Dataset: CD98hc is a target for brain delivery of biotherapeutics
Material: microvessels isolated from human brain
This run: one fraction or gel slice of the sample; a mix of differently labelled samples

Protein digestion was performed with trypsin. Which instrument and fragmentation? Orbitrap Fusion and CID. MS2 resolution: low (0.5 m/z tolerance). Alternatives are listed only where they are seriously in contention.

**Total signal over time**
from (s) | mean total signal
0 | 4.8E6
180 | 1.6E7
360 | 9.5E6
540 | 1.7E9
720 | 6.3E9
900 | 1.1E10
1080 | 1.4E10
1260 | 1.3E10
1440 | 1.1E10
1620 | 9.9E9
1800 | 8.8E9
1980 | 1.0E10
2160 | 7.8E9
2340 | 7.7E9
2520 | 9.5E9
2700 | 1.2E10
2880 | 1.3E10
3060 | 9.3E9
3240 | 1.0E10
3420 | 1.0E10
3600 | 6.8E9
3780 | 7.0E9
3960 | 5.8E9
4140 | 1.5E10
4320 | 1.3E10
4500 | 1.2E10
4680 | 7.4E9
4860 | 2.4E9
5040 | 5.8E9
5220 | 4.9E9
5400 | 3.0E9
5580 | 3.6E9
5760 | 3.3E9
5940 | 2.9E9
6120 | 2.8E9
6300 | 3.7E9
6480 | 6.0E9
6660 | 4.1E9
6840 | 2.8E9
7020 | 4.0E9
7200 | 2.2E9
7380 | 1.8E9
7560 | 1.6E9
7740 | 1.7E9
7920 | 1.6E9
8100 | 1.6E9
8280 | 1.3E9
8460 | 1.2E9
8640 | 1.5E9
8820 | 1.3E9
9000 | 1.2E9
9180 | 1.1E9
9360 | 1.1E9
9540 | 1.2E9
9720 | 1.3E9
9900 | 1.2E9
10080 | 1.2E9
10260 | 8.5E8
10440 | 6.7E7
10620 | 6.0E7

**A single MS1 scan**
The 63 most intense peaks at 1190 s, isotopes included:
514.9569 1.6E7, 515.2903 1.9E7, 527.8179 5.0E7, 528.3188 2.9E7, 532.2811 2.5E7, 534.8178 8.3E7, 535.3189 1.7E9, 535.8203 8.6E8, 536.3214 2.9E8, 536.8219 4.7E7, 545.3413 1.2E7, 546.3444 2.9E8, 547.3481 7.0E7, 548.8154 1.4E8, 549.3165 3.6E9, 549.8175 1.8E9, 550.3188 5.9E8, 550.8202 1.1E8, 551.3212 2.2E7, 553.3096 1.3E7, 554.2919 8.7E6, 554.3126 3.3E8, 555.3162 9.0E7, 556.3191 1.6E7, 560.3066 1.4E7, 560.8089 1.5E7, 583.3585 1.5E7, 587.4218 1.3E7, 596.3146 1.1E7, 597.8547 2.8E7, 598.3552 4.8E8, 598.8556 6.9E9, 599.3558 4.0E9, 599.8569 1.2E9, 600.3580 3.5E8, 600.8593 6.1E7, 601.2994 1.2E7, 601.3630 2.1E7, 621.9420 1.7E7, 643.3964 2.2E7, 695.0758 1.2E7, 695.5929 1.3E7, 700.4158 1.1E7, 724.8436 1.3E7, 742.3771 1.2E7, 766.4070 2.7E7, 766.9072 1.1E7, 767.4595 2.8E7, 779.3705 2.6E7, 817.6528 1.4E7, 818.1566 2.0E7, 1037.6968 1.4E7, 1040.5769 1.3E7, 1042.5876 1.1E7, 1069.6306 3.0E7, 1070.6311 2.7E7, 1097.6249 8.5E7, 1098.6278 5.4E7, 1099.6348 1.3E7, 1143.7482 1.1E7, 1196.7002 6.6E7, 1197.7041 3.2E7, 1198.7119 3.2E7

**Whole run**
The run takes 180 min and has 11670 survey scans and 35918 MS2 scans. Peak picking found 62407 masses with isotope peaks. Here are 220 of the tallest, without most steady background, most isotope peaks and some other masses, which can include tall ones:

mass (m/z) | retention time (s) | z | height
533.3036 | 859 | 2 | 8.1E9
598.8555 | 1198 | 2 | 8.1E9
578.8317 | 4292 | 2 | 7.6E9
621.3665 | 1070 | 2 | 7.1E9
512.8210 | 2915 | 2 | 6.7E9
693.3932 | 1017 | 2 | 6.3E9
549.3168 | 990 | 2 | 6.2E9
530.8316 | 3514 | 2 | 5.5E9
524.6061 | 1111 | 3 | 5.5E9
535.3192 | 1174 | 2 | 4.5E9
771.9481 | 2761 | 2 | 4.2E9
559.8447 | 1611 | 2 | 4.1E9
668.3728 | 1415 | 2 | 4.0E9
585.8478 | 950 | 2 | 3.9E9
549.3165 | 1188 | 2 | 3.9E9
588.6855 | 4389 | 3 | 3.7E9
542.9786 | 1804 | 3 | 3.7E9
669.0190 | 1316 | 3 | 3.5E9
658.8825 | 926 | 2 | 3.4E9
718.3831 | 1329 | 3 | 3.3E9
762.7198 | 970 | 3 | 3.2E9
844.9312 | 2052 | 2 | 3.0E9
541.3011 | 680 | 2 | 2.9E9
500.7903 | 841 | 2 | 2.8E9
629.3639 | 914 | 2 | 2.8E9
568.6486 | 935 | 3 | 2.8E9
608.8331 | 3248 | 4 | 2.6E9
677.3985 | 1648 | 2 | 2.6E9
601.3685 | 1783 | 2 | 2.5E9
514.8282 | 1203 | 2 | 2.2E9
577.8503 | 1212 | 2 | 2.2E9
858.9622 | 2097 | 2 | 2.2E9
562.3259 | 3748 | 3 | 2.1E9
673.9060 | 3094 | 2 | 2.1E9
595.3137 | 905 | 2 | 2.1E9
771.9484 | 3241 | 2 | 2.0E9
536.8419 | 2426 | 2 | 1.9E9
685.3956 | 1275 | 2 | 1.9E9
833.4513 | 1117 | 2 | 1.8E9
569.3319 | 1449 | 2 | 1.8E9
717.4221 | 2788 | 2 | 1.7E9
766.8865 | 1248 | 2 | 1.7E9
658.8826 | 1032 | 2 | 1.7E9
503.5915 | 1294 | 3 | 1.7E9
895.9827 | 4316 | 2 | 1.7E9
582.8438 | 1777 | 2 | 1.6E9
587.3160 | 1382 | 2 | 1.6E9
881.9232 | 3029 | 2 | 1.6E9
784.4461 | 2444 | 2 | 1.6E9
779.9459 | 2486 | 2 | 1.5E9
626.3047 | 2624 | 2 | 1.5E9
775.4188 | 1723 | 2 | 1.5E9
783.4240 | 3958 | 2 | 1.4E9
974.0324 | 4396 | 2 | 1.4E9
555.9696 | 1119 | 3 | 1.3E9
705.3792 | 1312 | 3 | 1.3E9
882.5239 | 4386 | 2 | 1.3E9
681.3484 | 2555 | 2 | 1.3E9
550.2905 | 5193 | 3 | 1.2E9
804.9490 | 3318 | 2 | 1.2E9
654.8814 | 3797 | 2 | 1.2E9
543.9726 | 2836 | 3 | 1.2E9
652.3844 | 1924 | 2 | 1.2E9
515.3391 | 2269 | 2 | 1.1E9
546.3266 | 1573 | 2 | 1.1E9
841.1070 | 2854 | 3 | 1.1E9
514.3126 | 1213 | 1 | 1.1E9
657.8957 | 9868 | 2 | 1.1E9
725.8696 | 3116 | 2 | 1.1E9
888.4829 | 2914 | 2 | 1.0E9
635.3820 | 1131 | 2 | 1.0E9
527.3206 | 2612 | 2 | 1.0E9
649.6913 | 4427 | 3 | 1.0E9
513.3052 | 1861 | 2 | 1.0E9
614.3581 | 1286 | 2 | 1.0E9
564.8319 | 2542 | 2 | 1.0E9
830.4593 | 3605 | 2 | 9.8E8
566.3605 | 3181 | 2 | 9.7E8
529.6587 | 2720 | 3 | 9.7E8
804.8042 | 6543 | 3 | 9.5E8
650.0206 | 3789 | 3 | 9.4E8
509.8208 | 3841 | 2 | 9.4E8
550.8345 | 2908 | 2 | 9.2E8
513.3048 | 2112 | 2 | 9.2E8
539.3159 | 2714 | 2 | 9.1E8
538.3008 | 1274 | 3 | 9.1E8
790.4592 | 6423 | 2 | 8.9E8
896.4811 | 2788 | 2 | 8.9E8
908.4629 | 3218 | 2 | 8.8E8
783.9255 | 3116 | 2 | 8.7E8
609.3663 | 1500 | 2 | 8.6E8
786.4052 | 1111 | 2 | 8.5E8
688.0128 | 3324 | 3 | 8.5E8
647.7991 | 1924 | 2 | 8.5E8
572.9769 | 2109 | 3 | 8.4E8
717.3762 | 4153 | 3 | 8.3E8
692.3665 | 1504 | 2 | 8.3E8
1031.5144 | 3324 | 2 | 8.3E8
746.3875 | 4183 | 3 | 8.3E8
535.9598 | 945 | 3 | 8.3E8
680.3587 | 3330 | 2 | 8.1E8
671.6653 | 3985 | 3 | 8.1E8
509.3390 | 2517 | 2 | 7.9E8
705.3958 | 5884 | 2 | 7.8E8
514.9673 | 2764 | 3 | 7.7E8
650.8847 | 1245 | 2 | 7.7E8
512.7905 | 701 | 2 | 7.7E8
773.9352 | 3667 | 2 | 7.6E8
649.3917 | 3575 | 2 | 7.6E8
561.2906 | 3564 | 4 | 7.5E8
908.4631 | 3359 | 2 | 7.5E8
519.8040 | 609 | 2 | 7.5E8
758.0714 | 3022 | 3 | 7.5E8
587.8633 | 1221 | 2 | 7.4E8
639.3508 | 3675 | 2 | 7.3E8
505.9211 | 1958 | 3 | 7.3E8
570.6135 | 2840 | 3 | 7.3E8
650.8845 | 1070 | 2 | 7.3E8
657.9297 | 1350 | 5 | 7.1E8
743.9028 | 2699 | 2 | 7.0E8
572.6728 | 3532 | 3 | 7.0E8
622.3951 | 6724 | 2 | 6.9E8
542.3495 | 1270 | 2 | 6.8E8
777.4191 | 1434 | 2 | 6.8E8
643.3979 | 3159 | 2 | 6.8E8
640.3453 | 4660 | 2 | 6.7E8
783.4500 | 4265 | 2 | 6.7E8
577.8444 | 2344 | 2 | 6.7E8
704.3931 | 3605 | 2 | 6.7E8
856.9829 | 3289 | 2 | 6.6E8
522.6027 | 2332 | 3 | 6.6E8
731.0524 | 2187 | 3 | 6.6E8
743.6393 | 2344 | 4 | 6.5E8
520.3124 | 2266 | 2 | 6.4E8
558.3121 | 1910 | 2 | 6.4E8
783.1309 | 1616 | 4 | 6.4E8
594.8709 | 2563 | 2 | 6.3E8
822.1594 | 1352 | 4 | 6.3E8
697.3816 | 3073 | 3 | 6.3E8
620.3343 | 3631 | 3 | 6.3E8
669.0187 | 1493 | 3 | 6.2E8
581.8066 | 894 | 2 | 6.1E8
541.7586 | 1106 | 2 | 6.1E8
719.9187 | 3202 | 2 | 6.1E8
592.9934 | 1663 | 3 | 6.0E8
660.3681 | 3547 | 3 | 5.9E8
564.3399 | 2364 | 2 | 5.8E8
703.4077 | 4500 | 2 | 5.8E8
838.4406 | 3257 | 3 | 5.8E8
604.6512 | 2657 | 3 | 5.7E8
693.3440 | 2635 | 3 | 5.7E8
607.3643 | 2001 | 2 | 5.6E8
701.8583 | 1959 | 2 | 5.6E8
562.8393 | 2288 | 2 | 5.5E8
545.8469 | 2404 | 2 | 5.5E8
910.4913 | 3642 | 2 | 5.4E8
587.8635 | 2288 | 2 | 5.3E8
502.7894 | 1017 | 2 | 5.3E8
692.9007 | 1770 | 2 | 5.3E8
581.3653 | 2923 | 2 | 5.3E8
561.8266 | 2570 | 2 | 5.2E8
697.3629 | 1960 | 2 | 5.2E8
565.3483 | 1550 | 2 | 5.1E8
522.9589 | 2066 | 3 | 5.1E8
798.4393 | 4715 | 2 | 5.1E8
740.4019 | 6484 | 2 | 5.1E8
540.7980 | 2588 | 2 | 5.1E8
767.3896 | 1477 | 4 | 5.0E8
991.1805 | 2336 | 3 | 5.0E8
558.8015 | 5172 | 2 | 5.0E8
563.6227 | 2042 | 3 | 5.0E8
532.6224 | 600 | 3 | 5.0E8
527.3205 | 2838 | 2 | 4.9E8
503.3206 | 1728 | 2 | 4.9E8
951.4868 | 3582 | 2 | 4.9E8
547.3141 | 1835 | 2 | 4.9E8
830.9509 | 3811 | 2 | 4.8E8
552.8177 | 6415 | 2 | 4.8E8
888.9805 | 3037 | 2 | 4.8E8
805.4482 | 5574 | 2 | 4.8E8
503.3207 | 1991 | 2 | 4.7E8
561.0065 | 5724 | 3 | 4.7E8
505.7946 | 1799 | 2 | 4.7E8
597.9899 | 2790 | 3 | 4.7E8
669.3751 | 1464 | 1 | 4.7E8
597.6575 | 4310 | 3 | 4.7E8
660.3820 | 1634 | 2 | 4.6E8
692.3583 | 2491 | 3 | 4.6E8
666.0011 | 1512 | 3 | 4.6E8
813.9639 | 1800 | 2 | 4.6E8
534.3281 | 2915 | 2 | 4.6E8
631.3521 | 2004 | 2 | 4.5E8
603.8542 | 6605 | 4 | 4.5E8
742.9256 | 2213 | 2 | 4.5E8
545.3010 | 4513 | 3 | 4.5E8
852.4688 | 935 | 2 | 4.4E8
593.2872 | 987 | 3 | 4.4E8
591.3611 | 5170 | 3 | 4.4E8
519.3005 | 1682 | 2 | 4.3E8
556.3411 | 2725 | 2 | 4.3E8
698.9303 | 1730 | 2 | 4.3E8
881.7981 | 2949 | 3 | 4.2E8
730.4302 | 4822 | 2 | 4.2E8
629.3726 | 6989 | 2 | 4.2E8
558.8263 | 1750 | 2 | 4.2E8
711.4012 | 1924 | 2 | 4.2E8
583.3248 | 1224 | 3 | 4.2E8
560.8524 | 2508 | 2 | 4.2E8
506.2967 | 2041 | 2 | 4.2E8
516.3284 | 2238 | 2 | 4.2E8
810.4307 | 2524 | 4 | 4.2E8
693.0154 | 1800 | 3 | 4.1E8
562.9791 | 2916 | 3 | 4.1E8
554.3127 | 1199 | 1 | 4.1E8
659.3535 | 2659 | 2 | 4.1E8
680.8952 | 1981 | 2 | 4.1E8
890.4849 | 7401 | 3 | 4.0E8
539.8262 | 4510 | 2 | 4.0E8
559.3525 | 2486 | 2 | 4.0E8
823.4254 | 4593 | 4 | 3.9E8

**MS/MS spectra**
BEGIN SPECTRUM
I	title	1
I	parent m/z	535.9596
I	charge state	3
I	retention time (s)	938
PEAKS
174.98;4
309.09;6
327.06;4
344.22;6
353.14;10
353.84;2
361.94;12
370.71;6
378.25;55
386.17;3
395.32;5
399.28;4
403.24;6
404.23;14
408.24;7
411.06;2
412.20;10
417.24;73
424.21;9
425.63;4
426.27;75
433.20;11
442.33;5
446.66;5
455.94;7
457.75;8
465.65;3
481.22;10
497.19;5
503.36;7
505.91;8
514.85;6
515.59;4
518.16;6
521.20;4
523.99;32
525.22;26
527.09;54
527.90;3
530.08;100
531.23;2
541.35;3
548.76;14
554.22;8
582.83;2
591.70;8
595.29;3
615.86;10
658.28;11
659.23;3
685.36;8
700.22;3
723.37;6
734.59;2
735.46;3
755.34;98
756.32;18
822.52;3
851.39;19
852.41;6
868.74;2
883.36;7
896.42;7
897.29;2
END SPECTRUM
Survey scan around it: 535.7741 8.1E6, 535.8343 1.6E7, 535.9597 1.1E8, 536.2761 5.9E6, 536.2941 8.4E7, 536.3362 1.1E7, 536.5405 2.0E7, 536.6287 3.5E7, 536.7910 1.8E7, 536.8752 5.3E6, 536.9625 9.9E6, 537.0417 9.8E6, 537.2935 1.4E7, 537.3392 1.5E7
Match: [TMT6plex]-GHTPTQPGALNQR
Confidence: very strong
Other possibilities: none found
Fragment ions: 174.98 = y1 +R | 417.24 = y3 +NQ | 658.28 = y6 +GAL | 755.34 = y7 +P | 378.25 = y7++ | 883.36 = y8 +Q | 442.33 = y8++ | 541.35 = y10++ +PT | 591.70 = y11++ +T | 424.21 = b2 +[TMT6plex]-GH | 723.37 = b5 +TPT | 851.39 = b6 +Q | 426.27 = b6++ | 503.36 = b8++ +PG | 595.29 = b10++ +AL | 659.23 = y6 13C | 756.32 = y7 13C | 852.41 = b6 13C

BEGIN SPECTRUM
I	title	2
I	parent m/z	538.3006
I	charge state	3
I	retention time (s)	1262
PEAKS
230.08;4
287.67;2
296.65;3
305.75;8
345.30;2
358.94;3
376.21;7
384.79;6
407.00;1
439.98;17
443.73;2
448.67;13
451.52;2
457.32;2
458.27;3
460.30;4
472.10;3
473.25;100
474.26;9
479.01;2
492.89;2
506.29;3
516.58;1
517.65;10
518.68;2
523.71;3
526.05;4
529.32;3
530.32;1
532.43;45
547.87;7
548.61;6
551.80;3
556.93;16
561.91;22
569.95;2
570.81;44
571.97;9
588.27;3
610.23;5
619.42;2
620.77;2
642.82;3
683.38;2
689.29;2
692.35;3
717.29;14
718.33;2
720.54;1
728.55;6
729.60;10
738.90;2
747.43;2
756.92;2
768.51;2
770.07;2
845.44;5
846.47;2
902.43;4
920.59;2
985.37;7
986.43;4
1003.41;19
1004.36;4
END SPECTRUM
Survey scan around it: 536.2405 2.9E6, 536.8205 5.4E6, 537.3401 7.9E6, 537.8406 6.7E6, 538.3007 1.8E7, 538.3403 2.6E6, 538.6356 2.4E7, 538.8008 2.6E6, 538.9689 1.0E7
Match: [TMT6plex]-VMQEQGTHPK[TMT6plex]
Confidence: very strong
Other possibilities: none found
Fragment ions: 376.21 = y1 +K[TMT6plex] | 473.25 = y2 +P | 305.75 = y3++ +H | 768.51 = y5 +GT | 384.79 = y5++ | 448.67 = y6++ +Q | 642.82 = y9++ +MQE | 460.30 = b2 +[TMT6plex]-VM | 588.27 = b3 +Q | 717.29 = b4 +E | 845.44 = b5 +Q | 902.43 = b6 +G | 1003.41 = b7 +T | 570.81 = b8++ +H | 619.42 = b9++ +P | 561.91 = b8-H2O++ | 689.29 = a4 | 532.43 = p-H2O+++ | 474.26 = y2 13C | 718.33 = b4 13C | 846.47 = b5 13C | 1004.36 = b7 13C

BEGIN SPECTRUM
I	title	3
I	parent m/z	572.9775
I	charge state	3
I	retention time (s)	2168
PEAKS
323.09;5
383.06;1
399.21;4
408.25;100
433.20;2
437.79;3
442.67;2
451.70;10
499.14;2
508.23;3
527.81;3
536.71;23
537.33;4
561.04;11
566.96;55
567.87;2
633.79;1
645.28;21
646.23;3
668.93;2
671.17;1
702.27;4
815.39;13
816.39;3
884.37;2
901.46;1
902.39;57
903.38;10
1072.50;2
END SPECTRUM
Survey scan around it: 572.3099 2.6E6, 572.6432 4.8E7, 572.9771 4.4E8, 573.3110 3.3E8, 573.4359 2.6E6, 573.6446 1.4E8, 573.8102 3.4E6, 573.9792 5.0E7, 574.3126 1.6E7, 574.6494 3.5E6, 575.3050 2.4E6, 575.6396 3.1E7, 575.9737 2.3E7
Match: [TMT6plex]-ETPSQENGPTAK[TMT6plex]
Confidence: strong
Other possibilities: none found
Fragment ions: 645.28 = y4 | 323.09 = y4++ | 702.27 = y5 +G | 408.25 = y6++ +N | 537.33 = y8++ +QE | 451.70 = b6++ | 508.23 = b7++ +N | 1072.50 = b8 +G | 536.71 = b8++ | 527.81 = b8-H2O++ | 566.96 = p-H2O+++ | 646.23 = y4 13C

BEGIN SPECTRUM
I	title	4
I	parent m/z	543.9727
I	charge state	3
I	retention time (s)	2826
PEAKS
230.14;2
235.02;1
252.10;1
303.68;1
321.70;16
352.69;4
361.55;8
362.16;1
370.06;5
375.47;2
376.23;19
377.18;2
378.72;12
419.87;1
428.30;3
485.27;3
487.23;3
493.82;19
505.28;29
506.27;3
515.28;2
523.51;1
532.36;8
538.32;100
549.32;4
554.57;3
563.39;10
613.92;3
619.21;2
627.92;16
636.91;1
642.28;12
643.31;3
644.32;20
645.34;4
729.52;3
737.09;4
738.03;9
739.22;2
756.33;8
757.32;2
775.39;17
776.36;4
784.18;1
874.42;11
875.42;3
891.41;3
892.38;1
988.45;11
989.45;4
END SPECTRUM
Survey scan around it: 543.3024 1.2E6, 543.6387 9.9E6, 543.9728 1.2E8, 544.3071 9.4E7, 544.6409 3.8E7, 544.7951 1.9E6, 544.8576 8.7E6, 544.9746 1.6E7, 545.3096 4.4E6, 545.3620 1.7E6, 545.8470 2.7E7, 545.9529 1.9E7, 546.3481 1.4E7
Match: [TMT6plex]-ATLEMVNHEK[TMT6plex]
Confidence: very strong
Other possibilities: none found
Fragment ions: 376.23 = y1 +K[TMT6plex] | 505.28 = y2 +E | 642.28 = y3 +H | 321.70 = y3++ | 756.33 = y4 +N | 378.72 = y4++ | 428.30 = y5++ +V | 493.82 = y6++ +M | 515.28 = b3 +[TMT6plex]-ATL | 644.32 = b4 +E | 775.39 = b5 +M | 874.42 = b6 +V | 988.45 = b7 +N | 563.39 = b8++ +H | 627.92 = b9++ +E | 549.32 = y7-H2O++ | 538.32 = p-H2O+++ | 377.18 = y1 13C | 506.27 = y2 13C | 643.31 = y3 13C | 645.34 = b4 13C | 776.36 = b5 13C | 875.42 = b6 13C | 989.45 = b7 13C

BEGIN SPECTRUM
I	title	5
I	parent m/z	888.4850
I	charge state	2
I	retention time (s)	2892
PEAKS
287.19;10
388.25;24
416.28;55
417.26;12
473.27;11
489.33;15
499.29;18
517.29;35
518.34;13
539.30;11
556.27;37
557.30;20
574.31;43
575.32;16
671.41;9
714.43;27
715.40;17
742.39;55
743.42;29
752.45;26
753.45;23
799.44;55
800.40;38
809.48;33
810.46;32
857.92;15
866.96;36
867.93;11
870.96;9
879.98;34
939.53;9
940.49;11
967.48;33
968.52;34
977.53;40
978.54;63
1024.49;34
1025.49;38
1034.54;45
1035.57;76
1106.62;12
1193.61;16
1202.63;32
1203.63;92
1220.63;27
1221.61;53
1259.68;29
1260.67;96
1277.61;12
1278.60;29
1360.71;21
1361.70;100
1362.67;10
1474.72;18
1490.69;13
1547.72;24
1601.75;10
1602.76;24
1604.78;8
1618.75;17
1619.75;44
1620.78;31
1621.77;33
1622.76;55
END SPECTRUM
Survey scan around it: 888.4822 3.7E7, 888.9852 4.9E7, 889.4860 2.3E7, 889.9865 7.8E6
Match: [TMT6plex]-GETGPAGPAGPVGPVGAR
Confidence: very strong
Other possibilities: none found
Fragment ions: 556.27 = y6 | 752.45 = y8 +PV | 809.48 = y9 +G | 977.53 = y11 +PA | 1034.54 = y12 +G | 1202.63 = y14 +PA | 1259.68 = y15 +G | 1360.71 = y16 +T | 287.19 = b1 +[TMT6plex]-G | 416.28 = b2 +E | 517.29 = b3 +T | 574.31 = b4 +G | 671.41 = b5 +P | 742.39 = b6 +A | 799.44 = b7 +G | 967.48 = b9 +PA | 1024.49 = b10 +G | 1220.63 = b12 +PV | 1277.61 = b13 +G | 1601.75 = b17 | 539.30 = y6-NH3 | 388.25 = a2 | 714.43 = a6 | 939.53 = a9 | 489.33 = a3 or y11++ | 499.29 = y5 or b3-H2O | 417.26 = b2 13C | 518.34 = b3 13C | 575.32 = b4 13C | 743.42 = b6 13C

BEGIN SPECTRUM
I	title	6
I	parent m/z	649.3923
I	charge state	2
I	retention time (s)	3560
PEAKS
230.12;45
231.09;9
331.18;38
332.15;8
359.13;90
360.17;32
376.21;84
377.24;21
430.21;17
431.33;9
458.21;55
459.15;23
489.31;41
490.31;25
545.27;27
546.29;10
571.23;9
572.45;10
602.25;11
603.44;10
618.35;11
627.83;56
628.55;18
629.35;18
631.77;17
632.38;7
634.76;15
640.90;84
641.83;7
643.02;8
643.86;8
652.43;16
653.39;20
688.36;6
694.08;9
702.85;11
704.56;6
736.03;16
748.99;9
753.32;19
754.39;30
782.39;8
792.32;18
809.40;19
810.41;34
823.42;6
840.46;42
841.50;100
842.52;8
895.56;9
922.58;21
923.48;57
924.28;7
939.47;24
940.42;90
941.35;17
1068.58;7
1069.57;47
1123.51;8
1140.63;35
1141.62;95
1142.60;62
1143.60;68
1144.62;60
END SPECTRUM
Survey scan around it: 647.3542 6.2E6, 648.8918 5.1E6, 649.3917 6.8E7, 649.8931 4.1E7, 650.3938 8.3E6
Match: [TMT6plex]-EVSTYIK[TMT6plex]
Confidence: very strong
Other possibilities: none found
Fragment ions: 376.21 = y1 +K[TMT6plex] | 489.31 = y2 +I | 652.43 = y3 +Y | 753.32 = y4 +T | 840.46 = y5 +S | 939.47 = y6 +V | 359.13 = b1 +[TMT6plex]-E | 458.21 = b2 +V | 545.27 = b3 +S | 809.40 = b5 +TY | 823.42 = y5-NH3 | 331.18 = a1 | 430.21 = a2 | 618.35 = a4 | 922.58 = b6 or y6-NH3 | 360.17 = b1 13C | 377.24 = y1 13C | 546.29 = b3 13C

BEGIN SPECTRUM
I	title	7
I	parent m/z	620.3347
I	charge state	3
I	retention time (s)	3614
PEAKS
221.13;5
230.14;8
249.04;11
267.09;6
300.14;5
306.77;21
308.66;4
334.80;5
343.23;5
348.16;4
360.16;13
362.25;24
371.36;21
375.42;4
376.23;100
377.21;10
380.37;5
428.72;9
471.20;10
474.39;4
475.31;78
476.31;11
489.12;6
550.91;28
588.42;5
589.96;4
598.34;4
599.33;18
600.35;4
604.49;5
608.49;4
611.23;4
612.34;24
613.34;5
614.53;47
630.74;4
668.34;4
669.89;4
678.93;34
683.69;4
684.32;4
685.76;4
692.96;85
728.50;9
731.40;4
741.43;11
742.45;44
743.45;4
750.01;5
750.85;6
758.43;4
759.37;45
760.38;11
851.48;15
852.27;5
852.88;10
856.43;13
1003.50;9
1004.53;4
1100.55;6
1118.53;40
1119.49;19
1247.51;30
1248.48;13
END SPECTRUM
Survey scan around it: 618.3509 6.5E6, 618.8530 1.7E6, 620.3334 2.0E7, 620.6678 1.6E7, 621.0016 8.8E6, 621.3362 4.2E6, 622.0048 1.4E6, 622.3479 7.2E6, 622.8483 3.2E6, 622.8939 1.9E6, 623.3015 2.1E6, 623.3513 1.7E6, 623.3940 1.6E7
Match: [TMT6plex]-LQQC[Carbamidomethyl]PFDEHVK[TMT6plex]
Confidence: very strong
Other possibilities: none found
Fragment ions: 376.23 = y1 +K[TMT6plex] | 475.31 = y2 +V | 612.34 = y3 +H | 306.77 = y3++ | 741.43 = y4 +E | 371.36 = y4++ | 630.74 = y8++ | 343.23 = b1 +[TMT6plex]-L | 471.20 = b2 +Q | 599.33 = b3 +Q | 759.37 = b4 +C[Carbamidomethyl] | 1118.53 = b7 +PFD | 1247.51 = b8 +E | 692.96 = b9++ +H | 742.45 = b10++ +V | 685.76 = y9-H2O++ | 731.40 = a4 | 428.72 = y5++ or b5++ | 550.91 = y7++ or b7-H2O++ | 856.43 = y5 or b5 | 1003.50 = y6 or b6 | 614.53 = p-H2O+++ | 377.21 = y1 13C | 476.31 = y2 13C | 600.35 = b3 13C | 613.34 = y3 13C | 760.38 = b4 13C | 1119.49 = b7 13C | 1248.48 = b8 13C

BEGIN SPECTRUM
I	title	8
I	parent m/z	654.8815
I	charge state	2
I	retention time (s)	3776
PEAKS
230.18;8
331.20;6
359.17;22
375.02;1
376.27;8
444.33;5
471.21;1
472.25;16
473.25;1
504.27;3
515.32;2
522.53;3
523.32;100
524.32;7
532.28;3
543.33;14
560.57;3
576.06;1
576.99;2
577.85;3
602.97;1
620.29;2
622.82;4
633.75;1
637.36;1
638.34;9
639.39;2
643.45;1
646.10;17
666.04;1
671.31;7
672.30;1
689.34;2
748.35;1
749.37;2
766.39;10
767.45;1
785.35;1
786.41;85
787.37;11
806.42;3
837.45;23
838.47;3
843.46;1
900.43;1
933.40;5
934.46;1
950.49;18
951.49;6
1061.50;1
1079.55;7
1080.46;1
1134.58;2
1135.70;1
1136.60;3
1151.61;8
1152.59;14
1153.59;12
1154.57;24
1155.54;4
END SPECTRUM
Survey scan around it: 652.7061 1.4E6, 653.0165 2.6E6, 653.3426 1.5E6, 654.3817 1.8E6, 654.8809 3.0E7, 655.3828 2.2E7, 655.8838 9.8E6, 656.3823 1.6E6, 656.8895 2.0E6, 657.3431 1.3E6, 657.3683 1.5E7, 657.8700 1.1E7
Match: [TMT6plex]-EIAQDFK[TMT6plex]
Confidence: very strong
Other possibilities: none found
Fragment ions: 376.27 = y1 +K[TMT6plex] | 523.32 = y2 +F | 638.34 = y3 +D | 766.39 = y4 +Q | 837.45 = y5 +A | 950.49 = y6 +I | 359.17 = b1 +[TMT6plex]-E | 472.25 = b2 +I | 543.33 = b3 +A | 671.31 = b4 +Q | 786.41 = b5 +D | 749.37 = y4-NH3 | 331.20 = a1 | 444.33 = a2 | 646.10 = p-H2O++ | 473.25 = b2 13C | 524.32 = y2 13C | 639.39 = y3 13C | 672.30 = b4 13C | 767.45 = y4 13C | 787.37 = b5 13C | 838.47 = y5 13C | 951.49 = y6 13C

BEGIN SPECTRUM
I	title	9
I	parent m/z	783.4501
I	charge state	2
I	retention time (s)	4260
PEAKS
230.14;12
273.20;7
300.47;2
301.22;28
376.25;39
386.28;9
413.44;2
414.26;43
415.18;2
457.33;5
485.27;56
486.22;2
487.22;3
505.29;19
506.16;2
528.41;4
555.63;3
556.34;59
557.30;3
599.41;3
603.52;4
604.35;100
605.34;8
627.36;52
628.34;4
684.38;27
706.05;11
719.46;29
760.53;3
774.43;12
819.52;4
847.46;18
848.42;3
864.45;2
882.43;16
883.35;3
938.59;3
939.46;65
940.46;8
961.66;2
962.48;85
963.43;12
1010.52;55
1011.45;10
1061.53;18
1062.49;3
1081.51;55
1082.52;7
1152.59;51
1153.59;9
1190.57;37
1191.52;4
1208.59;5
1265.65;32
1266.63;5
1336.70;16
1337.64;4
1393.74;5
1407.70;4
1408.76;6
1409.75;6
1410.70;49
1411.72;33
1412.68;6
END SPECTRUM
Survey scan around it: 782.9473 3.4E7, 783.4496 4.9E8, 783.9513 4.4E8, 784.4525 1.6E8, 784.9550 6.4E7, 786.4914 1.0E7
Match: [TMT6plex]-ALAAAGYDVEK[TMT6plex]
Confidence: very strong
Other possibilities: none found
Fragment ions: 376.25 = y1 +K[TMT6plex] | 505.29 = y2 +E | 604.35 = y3 +V | 719.46 = y4 +D | 882.43 = y5 +Y | 939.46 = y6 +G | 1010.52 = y7 +A | 1081.51 = y8 +A | 1152.59 = y9 +A | 1265.65 = y10 +L | 301.22 = b1 +[TMT6plex]-A | 414.26 = b2 +L | 485.27 = b3 +A | 556.34 = b4 +A | 627.36 = b5 +A | 684.38 = b6 +G | 847.46 = b7 +Y | 962.48 = b8 +D | 1061.53 = b9 +V | 1190.57 = b10 +E | 487.22 = y2-H2O | 864.45 = y5-H2O | 273.20 = a1 | 386.28 = a2 | 457.33 = a3 | 528.41 = a4 | 599.41 = a5 | 819.52 = a7 | 774.43 = p-H2O++ | 415.18 = b2 13C | 486.22 = b3 13C | 506.16 = y2 13C | 557.30 = b4 13C | 605.34 = y3 13C | 628.34 = b5 13C | 848.42 = b7 13C | 883.35 = y5 13C | 940.46 = y6 13C | 963.43 = b8 13C | 1011.45 = y7 13C | 1062.49 = b9 13C | 1082.52 = y8 13C | 1153.59 = y9 13C | 1191.52 = b10 13C | 1266.63 = y10 13C

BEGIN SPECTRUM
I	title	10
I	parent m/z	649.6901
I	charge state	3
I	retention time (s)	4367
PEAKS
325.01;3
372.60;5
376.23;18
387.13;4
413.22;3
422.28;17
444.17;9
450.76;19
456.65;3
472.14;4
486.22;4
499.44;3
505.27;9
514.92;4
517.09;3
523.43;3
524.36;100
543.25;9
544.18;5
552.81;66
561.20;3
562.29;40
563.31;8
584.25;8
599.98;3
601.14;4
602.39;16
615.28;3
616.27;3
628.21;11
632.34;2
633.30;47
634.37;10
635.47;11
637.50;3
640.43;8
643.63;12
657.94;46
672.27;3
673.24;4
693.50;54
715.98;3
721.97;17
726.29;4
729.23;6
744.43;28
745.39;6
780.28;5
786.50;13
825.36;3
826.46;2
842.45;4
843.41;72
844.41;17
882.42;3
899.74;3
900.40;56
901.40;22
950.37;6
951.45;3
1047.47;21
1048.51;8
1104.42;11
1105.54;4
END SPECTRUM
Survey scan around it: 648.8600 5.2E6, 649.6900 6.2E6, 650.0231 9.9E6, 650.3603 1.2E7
Match: [TMT6plex]-TGEVGAVGPP[Oxidation]GFAGEK[TMT6plex]
Confidence: moderate
Other possibilities: none found
Fragment ions: 376.23 = y1 +K[TMT6plex] | 505.27 = y2 +E | 562.29 = y3 +G | 633.30 = y4 +A | 950.37 = y7 +P[Oxidation]GF | 1047.47 = y8 +P | 524.36 = y8++ | 1104.42 = y9 +G | 552.81 = y9++ | 602.39 = y10++ +V | 715.98 = y13++ +VGA | 673.24 = b5 | 744.43 = b6 +A | 843.41 = b7 +V | 422.28 = b7++ | 900.40 = b8 +G | 450.76 = b8++ | 584.25 = b11++ +PP[Oxidation]G | 657.94 = b12++ +F | 693.50 = b13++ +A | 721.97 = b14++ +G | 786.50 = b15++ +E | 615.28 = y4-H2O | 726.29 = b6-H2O | 825.36 = b7-H2O | 882.42 = b8-H2O | 643.63 = p-H2O+++ | 563.31 = y3 13C | 634.37 = y4 13C | 745.39 = b6 13C | 844.41 = b7 13C | 901.40 = b8 13C | 951.45 = y7 13C | 1048.51 = y8 13C | 1105.54 = y9 13C

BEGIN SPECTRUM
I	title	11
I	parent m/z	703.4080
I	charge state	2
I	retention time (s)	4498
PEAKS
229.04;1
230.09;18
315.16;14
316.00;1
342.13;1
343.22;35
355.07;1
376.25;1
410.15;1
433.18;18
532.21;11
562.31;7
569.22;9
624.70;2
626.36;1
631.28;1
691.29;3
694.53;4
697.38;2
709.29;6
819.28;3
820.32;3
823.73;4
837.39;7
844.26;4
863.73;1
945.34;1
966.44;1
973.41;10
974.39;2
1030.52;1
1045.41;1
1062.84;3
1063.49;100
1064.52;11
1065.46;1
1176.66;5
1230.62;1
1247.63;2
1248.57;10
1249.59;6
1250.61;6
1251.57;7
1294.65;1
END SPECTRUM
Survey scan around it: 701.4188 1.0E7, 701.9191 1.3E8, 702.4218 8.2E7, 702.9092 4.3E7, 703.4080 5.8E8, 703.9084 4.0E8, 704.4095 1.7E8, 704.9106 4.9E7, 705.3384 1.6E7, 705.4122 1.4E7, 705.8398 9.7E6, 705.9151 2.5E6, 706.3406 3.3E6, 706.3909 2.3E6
Match: [TMT6plex]-LPEQFEGK[TMT6plex]
Confidence: very strong
Other possibilities: none found
Fragment ions: 433.18 = y2 +GK[TMT6plex] | 562.31 = y3 +E | 709.29 = y4 +F | 837.39 = y5 +Q | 1063.49 = y7 +PE | 532.21 = y7++ | 343.22 = b1 +[TMT6plex]-L | 569.22 = b3 +PE | 697.38 = b4 +Q | 844.26 = b5 +F | 973.41 = b6 +E | 691.29 = y4-H2O | 819.28 = y5-H2O | 820.32 = y5-NH3 | 315.16 = a1 | 694.53 = p-H2O++ | 974.39 = b6 13C | 1064.52 = y7 13C

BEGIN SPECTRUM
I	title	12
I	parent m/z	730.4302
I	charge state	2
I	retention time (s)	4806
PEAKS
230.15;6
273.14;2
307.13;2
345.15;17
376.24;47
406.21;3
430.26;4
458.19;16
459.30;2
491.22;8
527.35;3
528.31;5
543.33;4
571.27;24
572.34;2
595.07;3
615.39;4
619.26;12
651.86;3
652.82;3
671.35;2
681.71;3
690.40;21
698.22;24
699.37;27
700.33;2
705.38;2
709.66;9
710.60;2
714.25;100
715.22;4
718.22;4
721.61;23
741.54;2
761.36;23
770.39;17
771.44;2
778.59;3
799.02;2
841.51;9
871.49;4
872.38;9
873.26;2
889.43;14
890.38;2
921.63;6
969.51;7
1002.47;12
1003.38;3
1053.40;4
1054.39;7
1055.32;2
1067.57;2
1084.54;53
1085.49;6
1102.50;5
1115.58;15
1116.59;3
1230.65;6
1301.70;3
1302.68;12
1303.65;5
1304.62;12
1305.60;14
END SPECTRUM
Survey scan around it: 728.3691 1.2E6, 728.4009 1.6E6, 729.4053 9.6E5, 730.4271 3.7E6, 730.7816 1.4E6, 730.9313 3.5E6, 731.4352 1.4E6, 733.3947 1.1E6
Match: [TMT6plex]-DLLQAAQDK[TMT6plex]
Confidence: very strong
Other possibilities: none found
Fragment ions: 376.24 = y1 +K[TMT6plex] | 491.22 = y2 +D | 619.26 = y3 +Q | 690.40 = y4 +A | 761.36 = y5 +A | 889.43 = y6 +Q | 1002.47 = y7 +L | 1115.58 = y8 +L | 345.15 = b1 +[TMT6plex]-D | 458.19 = b2 +L | 571.27 = b3 +L | 699.37 = b4 +Q | 770.39 = b5 +A | 841.51 = b6 +A | 969.51 = b7 +Q | 1084.54 = b8 +D | 871.49 = y6-H2O | 872.38 = y6-NH3 | 1067.57 = b8-NH3 | 430.26 = a2 | 543.33 = a3 | 671.35 = a4 | 721.61 = p-H2O++ | 459.30 = b2 13C | 572.34 = b3 13C | 700.33 = b4 13C | 771.44 = b5 13C | 873.26 = y6-NH3 13C | 890.38 = y6 13C | 1003.38 = y7 13C | 1085.49 = b8 13C | 1116.59 = y8 13C

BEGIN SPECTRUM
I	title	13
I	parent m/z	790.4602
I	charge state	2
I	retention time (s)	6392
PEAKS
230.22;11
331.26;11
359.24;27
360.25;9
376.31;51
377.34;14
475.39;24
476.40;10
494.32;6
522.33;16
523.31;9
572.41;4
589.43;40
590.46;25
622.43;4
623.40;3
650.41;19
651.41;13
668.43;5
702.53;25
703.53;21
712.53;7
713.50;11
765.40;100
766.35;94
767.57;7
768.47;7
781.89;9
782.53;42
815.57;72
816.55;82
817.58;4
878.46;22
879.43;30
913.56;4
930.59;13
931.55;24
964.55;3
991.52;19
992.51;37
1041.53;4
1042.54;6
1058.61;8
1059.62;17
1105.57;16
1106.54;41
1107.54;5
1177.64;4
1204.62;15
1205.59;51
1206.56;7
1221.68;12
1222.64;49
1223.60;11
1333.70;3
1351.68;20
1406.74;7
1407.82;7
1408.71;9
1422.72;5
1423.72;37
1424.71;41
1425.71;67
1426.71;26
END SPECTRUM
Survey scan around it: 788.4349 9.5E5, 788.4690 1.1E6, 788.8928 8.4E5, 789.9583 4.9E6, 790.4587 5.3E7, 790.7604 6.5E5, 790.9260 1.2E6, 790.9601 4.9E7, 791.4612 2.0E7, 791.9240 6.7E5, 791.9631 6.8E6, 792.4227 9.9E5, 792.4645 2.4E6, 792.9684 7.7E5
Match: [TMT6plex]-EYQDLLNVK[TMT6plex]
Confidence: very strong
Other possibilities: none found
Fragment ions: 376.31 = y1 +K[TMT6plex] | 475.39 = y2 +V | 589.43 = y3 +N | 702.53 = y4 +L | 815.57 = y5 +L | 930.59 = y6 +D | 1058.61 = y7 +Q | 1221.68 = y8 +Y | 359.24 = b1 +[TMT6plex]-E | 522.33 = b2 +Y | 650.41 = b3 +Q | 765.40 = b4 +D | 878.46 = b5 +L | 991.52 = b6 +L | 1105.57 = b7 +N | 1204.62 = b8 +V | 572.41 = y3-NH3 | 913.56 = y6-NH3 | 331.26 = a1 | 494.32 = a2 | 622.43 = a3 | 360.25 = b1 13C | 377.34 = y1 13C | 476.40 = y2 13C

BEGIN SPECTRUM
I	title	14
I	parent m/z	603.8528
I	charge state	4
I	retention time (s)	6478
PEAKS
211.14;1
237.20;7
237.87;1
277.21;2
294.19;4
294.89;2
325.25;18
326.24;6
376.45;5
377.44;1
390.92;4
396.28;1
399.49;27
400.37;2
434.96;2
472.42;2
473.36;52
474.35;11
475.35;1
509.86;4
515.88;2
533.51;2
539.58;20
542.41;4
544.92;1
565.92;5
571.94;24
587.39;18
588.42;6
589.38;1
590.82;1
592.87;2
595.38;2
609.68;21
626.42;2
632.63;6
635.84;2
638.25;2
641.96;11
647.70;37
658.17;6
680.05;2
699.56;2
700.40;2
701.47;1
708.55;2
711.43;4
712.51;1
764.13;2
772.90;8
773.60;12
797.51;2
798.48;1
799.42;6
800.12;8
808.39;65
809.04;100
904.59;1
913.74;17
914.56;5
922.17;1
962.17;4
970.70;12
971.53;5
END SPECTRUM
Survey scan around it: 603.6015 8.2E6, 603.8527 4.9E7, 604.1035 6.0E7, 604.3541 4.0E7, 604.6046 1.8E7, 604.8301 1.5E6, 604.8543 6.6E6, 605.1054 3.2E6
Match: [TMT6plex]-VAPEEHPVLLTEAPLNPK[TMT6plex]
Confidence: strong
Other possibilities: none found
Fragment ions: 376.45 = y1 +K[TMT6plex] | 473.36 = y2 +P | 237.20 = y2++ | 587.39 = y3 +N | 294.19 = y3++ | 700.40 = y4 +L | 797.51 = y5 +P | 399.49 = y5++ | 626.42 = b4 | 658.17 = b10++ | 708.55 = b11++ +T | 772.90 = b12++ +E | 808.39 = b13++ +A | 913.74 = b15++ +PL | 970.70 = b16++ +N | 377.44 = y1 13C | 474.35 = y2 13C | 588.42 = y3 13C | 701.47 = y4 13C | 798.48 = y5 13C

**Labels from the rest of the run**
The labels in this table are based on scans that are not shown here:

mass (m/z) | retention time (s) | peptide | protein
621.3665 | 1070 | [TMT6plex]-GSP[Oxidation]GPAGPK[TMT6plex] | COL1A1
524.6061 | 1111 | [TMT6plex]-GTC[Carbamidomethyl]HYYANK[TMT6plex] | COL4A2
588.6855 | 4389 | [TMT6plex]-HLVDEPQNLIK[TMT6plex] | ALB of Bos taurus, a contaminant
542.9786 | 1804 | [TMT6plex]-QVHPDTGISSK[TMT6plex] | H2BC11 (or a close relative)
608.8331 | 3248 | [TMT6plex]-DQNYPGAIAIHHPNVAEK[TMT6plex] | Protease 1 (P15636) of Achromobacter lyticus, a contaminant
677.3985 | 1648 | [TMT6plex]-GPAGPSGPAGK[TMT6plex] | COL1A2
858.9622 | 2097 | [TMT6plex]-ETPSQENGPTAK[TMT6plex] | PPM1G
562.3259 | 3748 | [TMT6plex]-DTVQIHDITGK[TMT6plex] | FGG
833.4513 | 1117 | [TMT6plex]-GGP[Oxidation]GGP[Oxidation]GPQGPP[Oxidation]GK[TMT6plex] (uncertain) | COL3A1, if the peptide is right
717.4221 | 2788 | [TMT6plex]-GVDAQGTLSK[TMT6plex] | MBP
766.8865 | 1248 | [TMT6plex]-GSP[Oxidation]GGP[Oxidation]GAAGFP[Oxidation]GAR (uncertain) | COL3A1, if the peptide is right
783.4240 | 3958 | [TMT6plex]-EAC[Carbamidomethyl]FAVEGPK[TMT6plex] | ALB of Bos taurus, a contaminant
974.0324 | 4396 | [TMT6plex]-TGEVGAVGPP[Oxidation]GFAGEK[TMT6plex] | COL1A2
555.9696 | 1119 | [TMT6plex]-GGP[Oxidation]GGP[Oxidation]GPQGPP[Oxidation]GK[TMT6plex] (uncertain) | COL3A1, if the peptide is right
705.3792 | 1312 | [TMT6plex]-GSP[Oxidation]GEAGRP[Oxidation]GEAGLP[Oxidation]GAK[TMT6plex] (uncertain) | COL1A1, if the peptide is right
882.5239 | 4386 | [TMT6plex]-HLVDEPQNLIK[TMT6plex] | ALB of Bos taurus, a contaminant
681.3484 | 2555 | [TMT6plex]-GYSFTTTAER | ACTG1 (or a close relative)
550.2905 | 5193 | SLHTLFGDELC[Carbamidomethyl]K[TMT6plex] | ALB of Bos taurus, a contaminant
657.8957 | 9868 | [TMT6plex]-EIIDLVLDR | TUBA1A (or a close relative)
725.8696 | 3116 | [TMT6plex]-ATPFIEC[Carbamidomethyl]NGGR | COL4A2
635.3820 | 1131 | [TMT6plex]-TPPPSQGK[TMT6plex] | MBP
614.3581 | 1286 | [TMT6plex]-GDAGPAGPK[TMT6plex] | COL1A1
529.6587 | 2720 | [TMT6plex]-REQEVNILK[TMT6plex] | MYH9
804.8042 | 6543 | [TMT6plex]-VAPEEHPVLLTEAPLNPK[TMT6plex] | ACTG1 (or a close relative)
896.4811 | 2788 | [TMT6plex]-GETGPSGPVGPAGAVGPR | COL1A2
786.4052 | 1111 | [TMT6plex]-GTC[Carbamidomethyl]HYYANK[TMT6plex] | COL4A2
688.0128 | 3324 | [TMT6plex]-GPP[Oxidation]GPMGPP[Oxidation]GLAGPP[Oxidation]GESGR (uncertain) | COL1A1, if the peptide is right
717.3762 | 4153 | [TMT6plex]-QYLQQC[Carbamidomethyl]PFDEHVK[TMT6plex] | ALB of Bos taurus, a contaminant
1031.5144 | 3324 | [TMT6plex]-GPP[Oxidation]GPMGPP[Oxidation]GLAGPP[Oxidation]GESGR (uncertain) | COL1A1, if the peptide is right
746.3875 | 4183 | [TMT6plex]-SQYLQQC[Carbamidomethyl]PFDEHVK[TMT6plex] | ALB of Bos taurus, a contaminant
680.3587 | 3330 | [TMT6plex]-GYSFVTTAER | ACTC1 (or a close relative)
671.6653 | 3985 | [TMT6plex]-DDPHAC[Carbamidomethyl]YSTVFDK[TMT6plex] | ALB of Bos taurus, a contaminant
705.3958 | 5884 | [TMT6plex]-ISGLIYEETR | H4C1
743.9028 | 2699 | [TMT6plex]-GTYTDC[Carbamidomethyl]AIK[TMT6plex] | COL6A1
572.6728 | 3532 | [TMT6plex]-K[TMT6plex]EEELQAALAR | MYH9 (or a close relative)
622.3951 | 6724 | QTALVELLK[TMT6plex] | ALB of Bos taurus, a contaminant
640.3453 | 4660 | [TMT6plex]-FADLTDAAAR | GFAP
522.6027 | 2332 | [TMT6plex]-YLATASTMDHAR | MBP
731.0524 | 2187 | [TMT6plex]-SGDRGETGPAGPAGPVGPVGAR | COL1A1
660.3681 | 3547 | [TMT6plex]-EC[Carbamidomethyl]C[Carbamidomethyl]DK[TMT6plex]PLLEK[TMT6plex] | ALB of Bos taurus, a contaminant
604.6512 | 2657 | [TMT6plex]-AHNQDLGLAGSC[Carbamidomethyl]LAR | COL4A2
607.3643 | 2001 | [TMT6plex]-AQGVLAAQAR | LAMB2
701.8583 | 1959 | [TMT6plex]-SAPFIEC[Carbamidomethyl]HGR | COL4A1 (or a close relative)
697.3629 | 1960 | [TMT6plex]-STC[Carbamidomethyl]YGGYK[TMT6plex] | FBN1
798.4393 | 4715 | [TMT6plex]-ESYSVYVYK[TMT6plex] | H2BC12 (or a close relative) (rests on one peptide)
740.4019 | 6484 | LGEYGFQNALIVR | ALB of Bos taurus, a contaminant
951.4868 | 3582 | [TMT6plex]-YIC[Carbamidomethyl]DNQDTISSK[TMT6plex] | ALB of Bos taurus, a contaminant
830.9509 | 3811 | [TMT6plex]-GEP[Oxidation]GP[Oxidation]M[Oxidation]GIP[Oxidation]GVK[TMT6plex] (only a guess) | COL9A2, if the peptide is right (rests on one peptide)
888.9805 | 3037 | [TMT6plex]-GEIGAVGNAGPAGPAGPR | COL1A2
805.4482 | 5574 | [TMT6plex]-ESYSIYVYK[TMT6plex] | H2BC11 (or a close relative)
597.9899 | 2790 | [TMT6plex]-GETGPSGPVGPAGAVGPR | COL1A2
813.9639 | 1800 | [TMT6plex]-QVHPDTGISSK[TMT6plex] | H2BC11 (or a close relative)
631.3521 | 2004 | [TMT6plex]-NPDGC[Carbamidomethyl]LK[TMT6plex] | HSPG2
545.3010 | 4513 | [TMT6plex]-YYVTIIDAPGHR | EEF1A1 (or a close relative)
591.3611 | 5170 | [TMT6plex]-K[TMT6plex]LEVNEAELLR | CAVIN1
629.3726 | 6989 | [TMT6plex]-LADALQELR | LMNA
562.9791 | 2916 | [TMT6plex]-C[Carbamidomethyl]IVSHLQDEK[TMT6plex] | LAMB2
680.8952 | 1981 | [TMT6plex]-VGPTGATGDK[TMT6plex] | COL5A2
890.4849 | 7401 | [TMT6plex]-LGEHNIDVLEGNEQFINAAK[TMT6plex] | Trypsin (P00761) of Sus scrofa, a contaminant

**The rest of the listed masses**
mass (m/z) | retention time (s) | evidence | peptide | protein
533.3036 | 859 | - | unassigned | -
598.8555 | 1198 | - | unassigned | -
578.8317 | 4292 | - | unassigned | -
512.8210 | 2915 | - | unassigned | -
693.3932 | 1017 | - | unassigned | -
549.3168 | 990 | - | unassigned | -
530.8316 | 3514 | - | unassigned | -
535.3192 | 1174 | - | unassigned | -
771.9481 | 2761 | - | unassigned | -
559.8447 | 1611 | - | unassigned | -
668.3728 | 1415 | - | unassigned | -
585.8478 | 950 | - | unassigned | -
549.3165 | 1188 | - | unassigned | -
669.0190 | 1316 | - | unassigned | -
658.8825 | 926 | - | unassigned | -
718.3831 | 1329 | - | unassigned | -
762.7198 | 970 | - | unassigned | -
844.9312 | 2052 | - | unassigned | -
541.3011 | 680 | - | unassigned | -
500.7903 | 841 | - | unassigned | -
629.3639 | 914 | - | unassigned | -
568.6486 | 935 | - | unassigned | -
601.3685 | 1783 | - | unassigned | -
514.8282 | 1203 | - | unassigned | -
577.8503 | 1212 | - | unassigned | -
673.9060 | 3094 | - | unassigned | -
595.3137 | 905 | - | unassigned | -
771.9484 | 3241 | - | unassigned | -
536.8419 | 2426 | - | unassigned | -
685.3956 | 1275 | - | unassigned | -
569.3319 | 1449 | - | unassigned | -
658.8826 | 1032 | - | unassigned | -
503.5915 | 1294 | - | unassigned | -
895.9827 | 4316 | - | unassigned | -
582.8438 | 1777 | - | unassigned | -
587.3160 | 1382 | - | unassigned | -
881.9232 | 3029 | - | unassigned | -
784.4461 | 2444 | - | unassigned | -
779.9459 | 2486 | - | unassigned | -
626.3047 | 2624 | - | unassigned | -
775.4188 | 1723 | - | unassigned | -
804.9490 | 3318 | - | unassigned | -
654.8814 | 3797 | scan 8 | [TMT6plex]-EIAQDFK[TMT6plex] | H3-3A (or a close relative)
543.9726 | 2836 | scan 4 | [TMT6plex]-ATLEMVNHEK[TMT6plex] | NEFM
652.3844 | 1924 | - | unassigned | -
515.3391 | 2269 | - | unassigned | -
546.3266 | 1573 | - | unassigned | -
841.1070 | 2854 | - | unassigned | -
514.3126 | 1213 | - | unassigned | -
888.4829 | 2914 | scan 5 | [TMT6plex]-GETGPAGPAGPVGPVGAR | COL1A1
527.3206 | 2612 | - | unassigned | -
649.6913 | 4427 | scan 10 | [TMT6plex]-TGEVGAVGPP[Oxidation]GFAGEK[TMT6plex] (uncertain) | COL1A2, if the peptide is right
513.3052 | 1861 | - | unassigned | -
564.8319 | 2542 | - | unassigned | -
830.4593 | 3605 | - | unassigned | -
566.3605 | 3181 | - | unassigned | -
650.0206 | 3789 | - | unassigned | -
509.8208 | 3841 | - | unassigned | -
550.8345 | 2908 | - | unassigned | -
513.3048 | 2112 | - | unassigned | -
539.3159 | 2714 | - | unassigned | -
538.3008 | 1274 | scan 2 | [TMT6plex]-VMQEQGTHPK[TMT6plex] | MYH9
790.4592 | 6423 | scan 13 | [TMT6plex]-EYQDLLNVK[TMT6plex] | GFAP (or a close relative)
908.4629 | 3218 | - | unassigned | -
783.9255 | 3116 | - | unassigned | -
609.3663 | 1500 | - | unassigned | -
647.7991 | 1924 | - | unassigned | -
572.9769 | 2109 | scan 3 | [TMT6plex]-ETPSQENGPTAK[TMT6plex] | PPM1G
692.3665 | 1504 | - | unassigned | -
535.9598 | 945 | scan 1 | [TMT6plex]-GHTPTQPGALNQR | HSPG2
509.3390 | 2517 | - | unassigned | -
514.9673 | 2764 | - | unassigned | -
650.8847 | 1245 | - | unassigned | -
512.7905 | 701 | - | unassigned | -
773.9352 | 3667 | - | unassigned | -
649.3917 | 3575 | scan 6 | [TMT6plex]-EVSTYIK[TMT6plex] | EEF1A1 (or a close relative)
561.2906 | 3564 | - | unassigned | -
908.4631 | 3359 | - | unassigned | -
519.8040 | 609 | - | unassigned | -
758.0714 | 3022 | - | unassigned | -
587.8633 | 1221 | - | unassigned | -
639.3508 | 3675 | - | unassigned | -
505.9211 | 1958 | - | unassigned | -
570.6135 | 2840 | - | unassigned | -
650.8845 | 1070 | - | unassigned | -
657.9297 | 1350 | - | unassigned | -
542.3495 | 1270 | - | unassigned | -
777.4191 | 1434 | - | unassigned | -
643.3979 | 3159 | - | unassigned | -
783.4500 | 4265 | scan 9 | [TMT6plex]-ALAAAGYDVEK[TMT6plex] | H1-4 (or a close relative)
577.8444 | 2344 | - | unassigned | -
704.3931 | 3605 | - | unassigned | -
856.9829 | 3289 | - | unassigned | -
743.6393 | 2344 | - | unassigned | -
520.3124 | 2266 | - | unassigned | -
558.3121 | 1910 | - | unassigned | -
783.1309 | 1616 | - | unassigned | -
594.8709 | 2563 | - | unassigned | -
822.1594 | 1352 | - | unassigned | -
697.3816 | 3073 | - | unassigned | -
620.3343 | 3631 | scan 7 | [TMT6plex]-LQQC[Carbamidomethyl]PFDEHVK[TMT6plex] | ALB of Bos taurus, a contaminant
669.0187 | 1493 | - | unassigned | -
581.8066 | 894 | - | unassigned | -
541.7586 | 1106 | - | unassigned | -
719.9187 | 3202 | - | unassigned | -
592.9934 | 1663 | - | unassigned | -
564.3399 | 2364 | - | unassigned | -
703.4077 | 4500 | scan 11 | [TMT6plex]-LPEQFEGK[TMT6plex] | LAMA2
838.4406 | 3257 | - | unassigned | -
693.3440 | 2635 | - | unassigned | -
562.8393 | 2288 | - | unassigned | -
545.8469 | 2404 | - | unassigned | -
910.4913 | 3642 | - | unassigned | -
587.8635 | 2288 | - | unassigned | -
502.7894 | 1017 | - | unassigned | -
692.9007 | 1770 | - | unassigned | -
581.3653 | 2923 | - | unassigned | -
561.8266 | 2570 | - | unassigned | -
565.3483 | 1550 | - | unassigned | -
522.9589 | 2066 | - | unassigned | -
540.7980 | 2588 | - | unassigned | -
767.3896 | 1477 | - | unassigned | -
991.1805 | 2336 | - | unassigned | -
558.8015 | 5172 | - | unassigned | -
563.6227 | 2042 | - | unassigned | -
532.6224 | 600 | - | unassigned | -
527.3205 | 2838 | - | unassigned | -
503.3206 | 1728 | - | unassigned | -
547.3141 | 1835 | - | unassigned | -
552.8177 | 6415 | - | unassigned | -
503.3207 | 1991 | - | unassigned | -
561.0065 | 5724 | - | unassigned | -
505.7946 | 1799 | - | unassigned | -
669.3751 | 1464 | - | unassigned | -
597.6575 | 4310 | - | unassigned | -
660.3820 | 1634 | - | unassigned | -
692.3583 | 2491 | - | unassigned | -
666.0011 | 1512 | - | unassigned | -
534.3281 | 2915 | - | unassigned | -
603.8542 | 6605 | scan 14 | [TMT6plex]-VAPEEHPVLLTEAPLNPK[TMT6plex] | ACTG1 (or a close relative)
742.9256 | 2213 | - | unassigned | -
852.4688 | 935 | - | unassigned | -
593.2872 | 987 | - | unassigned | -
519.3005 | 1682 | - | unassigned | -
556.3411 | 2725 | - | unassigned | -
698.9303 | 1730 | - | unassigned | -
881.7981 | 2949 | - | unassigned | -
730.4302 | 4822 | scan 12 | [TMT6plex]-DLLQAAQDK[TMT6plex] | LAMB2
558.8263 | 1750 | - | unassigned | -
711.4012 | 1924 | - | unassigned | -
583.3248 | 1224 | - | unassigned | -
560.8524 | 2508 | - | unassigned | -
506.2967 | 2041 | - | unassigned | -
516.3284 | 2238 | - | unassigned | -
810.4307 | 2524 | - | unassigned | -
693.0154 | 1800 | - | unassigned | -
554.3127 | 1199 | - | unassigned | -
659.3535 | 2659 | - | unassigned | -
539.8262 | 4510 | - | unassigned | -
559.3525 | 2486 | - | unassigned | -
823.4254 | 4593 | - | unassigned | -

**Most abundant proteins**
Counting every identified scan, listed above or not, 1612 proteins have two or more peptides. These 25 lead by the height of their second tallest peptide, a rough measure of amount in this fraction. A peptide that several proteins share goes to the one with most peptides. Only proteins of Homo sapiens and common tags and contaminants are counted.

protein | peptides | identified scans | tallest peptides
Albumin (ALB, P02769, Bos taurus), a common contaminant | 62 | 268 | 5.6E9 3.7E9 1.8E9
Collagen alpha-1(III) chain (COL3A1, P02461) | 22 | 50 | 1.8E9 1.7E9 3.7E8
Collagen alpha-2(I) chain (COL1A2, P08123) | 20 | 43 | 2.6E9 1.4E9 8.9E8
Collagen alpha-1(I) chain (COL1A1, P02452) | 31 | 86 | 7.1E9 1.3E9 1.0E9
Collagen alpha-2(IV) chain (COL4A2, P08572) | 31 | 65 | 5.5E9 1.1E9 5.7E8
Myelin basic protein (MBP, P02686) | 7 | 22 | 1.7E9 1.0E9 6.6E8
Actin, cytoplasmic 2 (ACTG1, P63261) (or a close relative) | 25 | 115 | 1.3E9 9.5E8 2.8E8
Myosin-9 (MYH9, P35579) | 51 | 112 | 9.7E8 9.1E8 7.0E8
Basement membrane-specific heparan sulfate proteoglycan core protein (HSPG2, P98160) | 78 | 135 | 8.3E8 7.9E8 4.5E8
Glial fibrillary acidic protein (GFAP, P14136) | 19 | 59 | 8.9E8 6.7E8 2.1E8
Collagen alpha-1(IV) chain (COL4A1, P02462) | 14 | 24 | 7.3E8 5.6E8 2.3E8
Tubulin alpha-1A chain (TUBA1A, Q71U36) (or a close relative) | 19 | 126 | 1.1E9 5.5E8 2.0E8
Histone H2B type 1-J (H2BC11, P06899) (or a close relative) | 5 | 14 | 3.7E9 4.8E8 4.1E7
Elongation factor 1-alpha 1 (EEF1A1, P68104) (or a close relative) | 11 | 17 | 7.6E8 4.5E8 1.6E8
Laminin subunit beta-2 (LAMB2, P55268) | 49 | 99 | 5.6E8 4.2E8 4.1E8
Collagen alpha-3(VI) chain (COL6A3, P12111) | 53 | 127 | 5.8E8 3.8E8 3.5E8
Fibrillin-1 (FBN1, P35555) | 38 | 61 | 5.2E8 3.8E8 3.5E8
Fibrinogen gamma chain (FGG, P02679) | 20 | 56 | 2.1E9 3.6E8 3.2E8
Fibrinogen beta chain (FGB, P02675) | 21 | 60 | 3.6E8 3.0E8 1.9E8
Prelamin-A/C (LMNA, P02545) | 20 | 46 | 4.2E8 2.7E8 2.6E8
Laminin subunit alpha-5 (LAMA5, O15230) | 40 | 70 | 2.9E8 2.6E8 2.5E8
Histone H4 (H4C1, P62805) | 6 | 15 | 7.8E8 2.6E8 2.3E8
Caveolae-associated protein 1 (CAVIN1, Q6NZI2) | 7 | 24 | 4.4E8 2.5E8 1.3E8
Creatine kinase B-type (CKB, P12277) | 14 | 49 | 2.6E8 2.3E8 1.8E8
Collagen alpha-1(VI) chain (COL6A1, P12109) | 21 | 36 | 7.0E8 2.2E8 1.4E8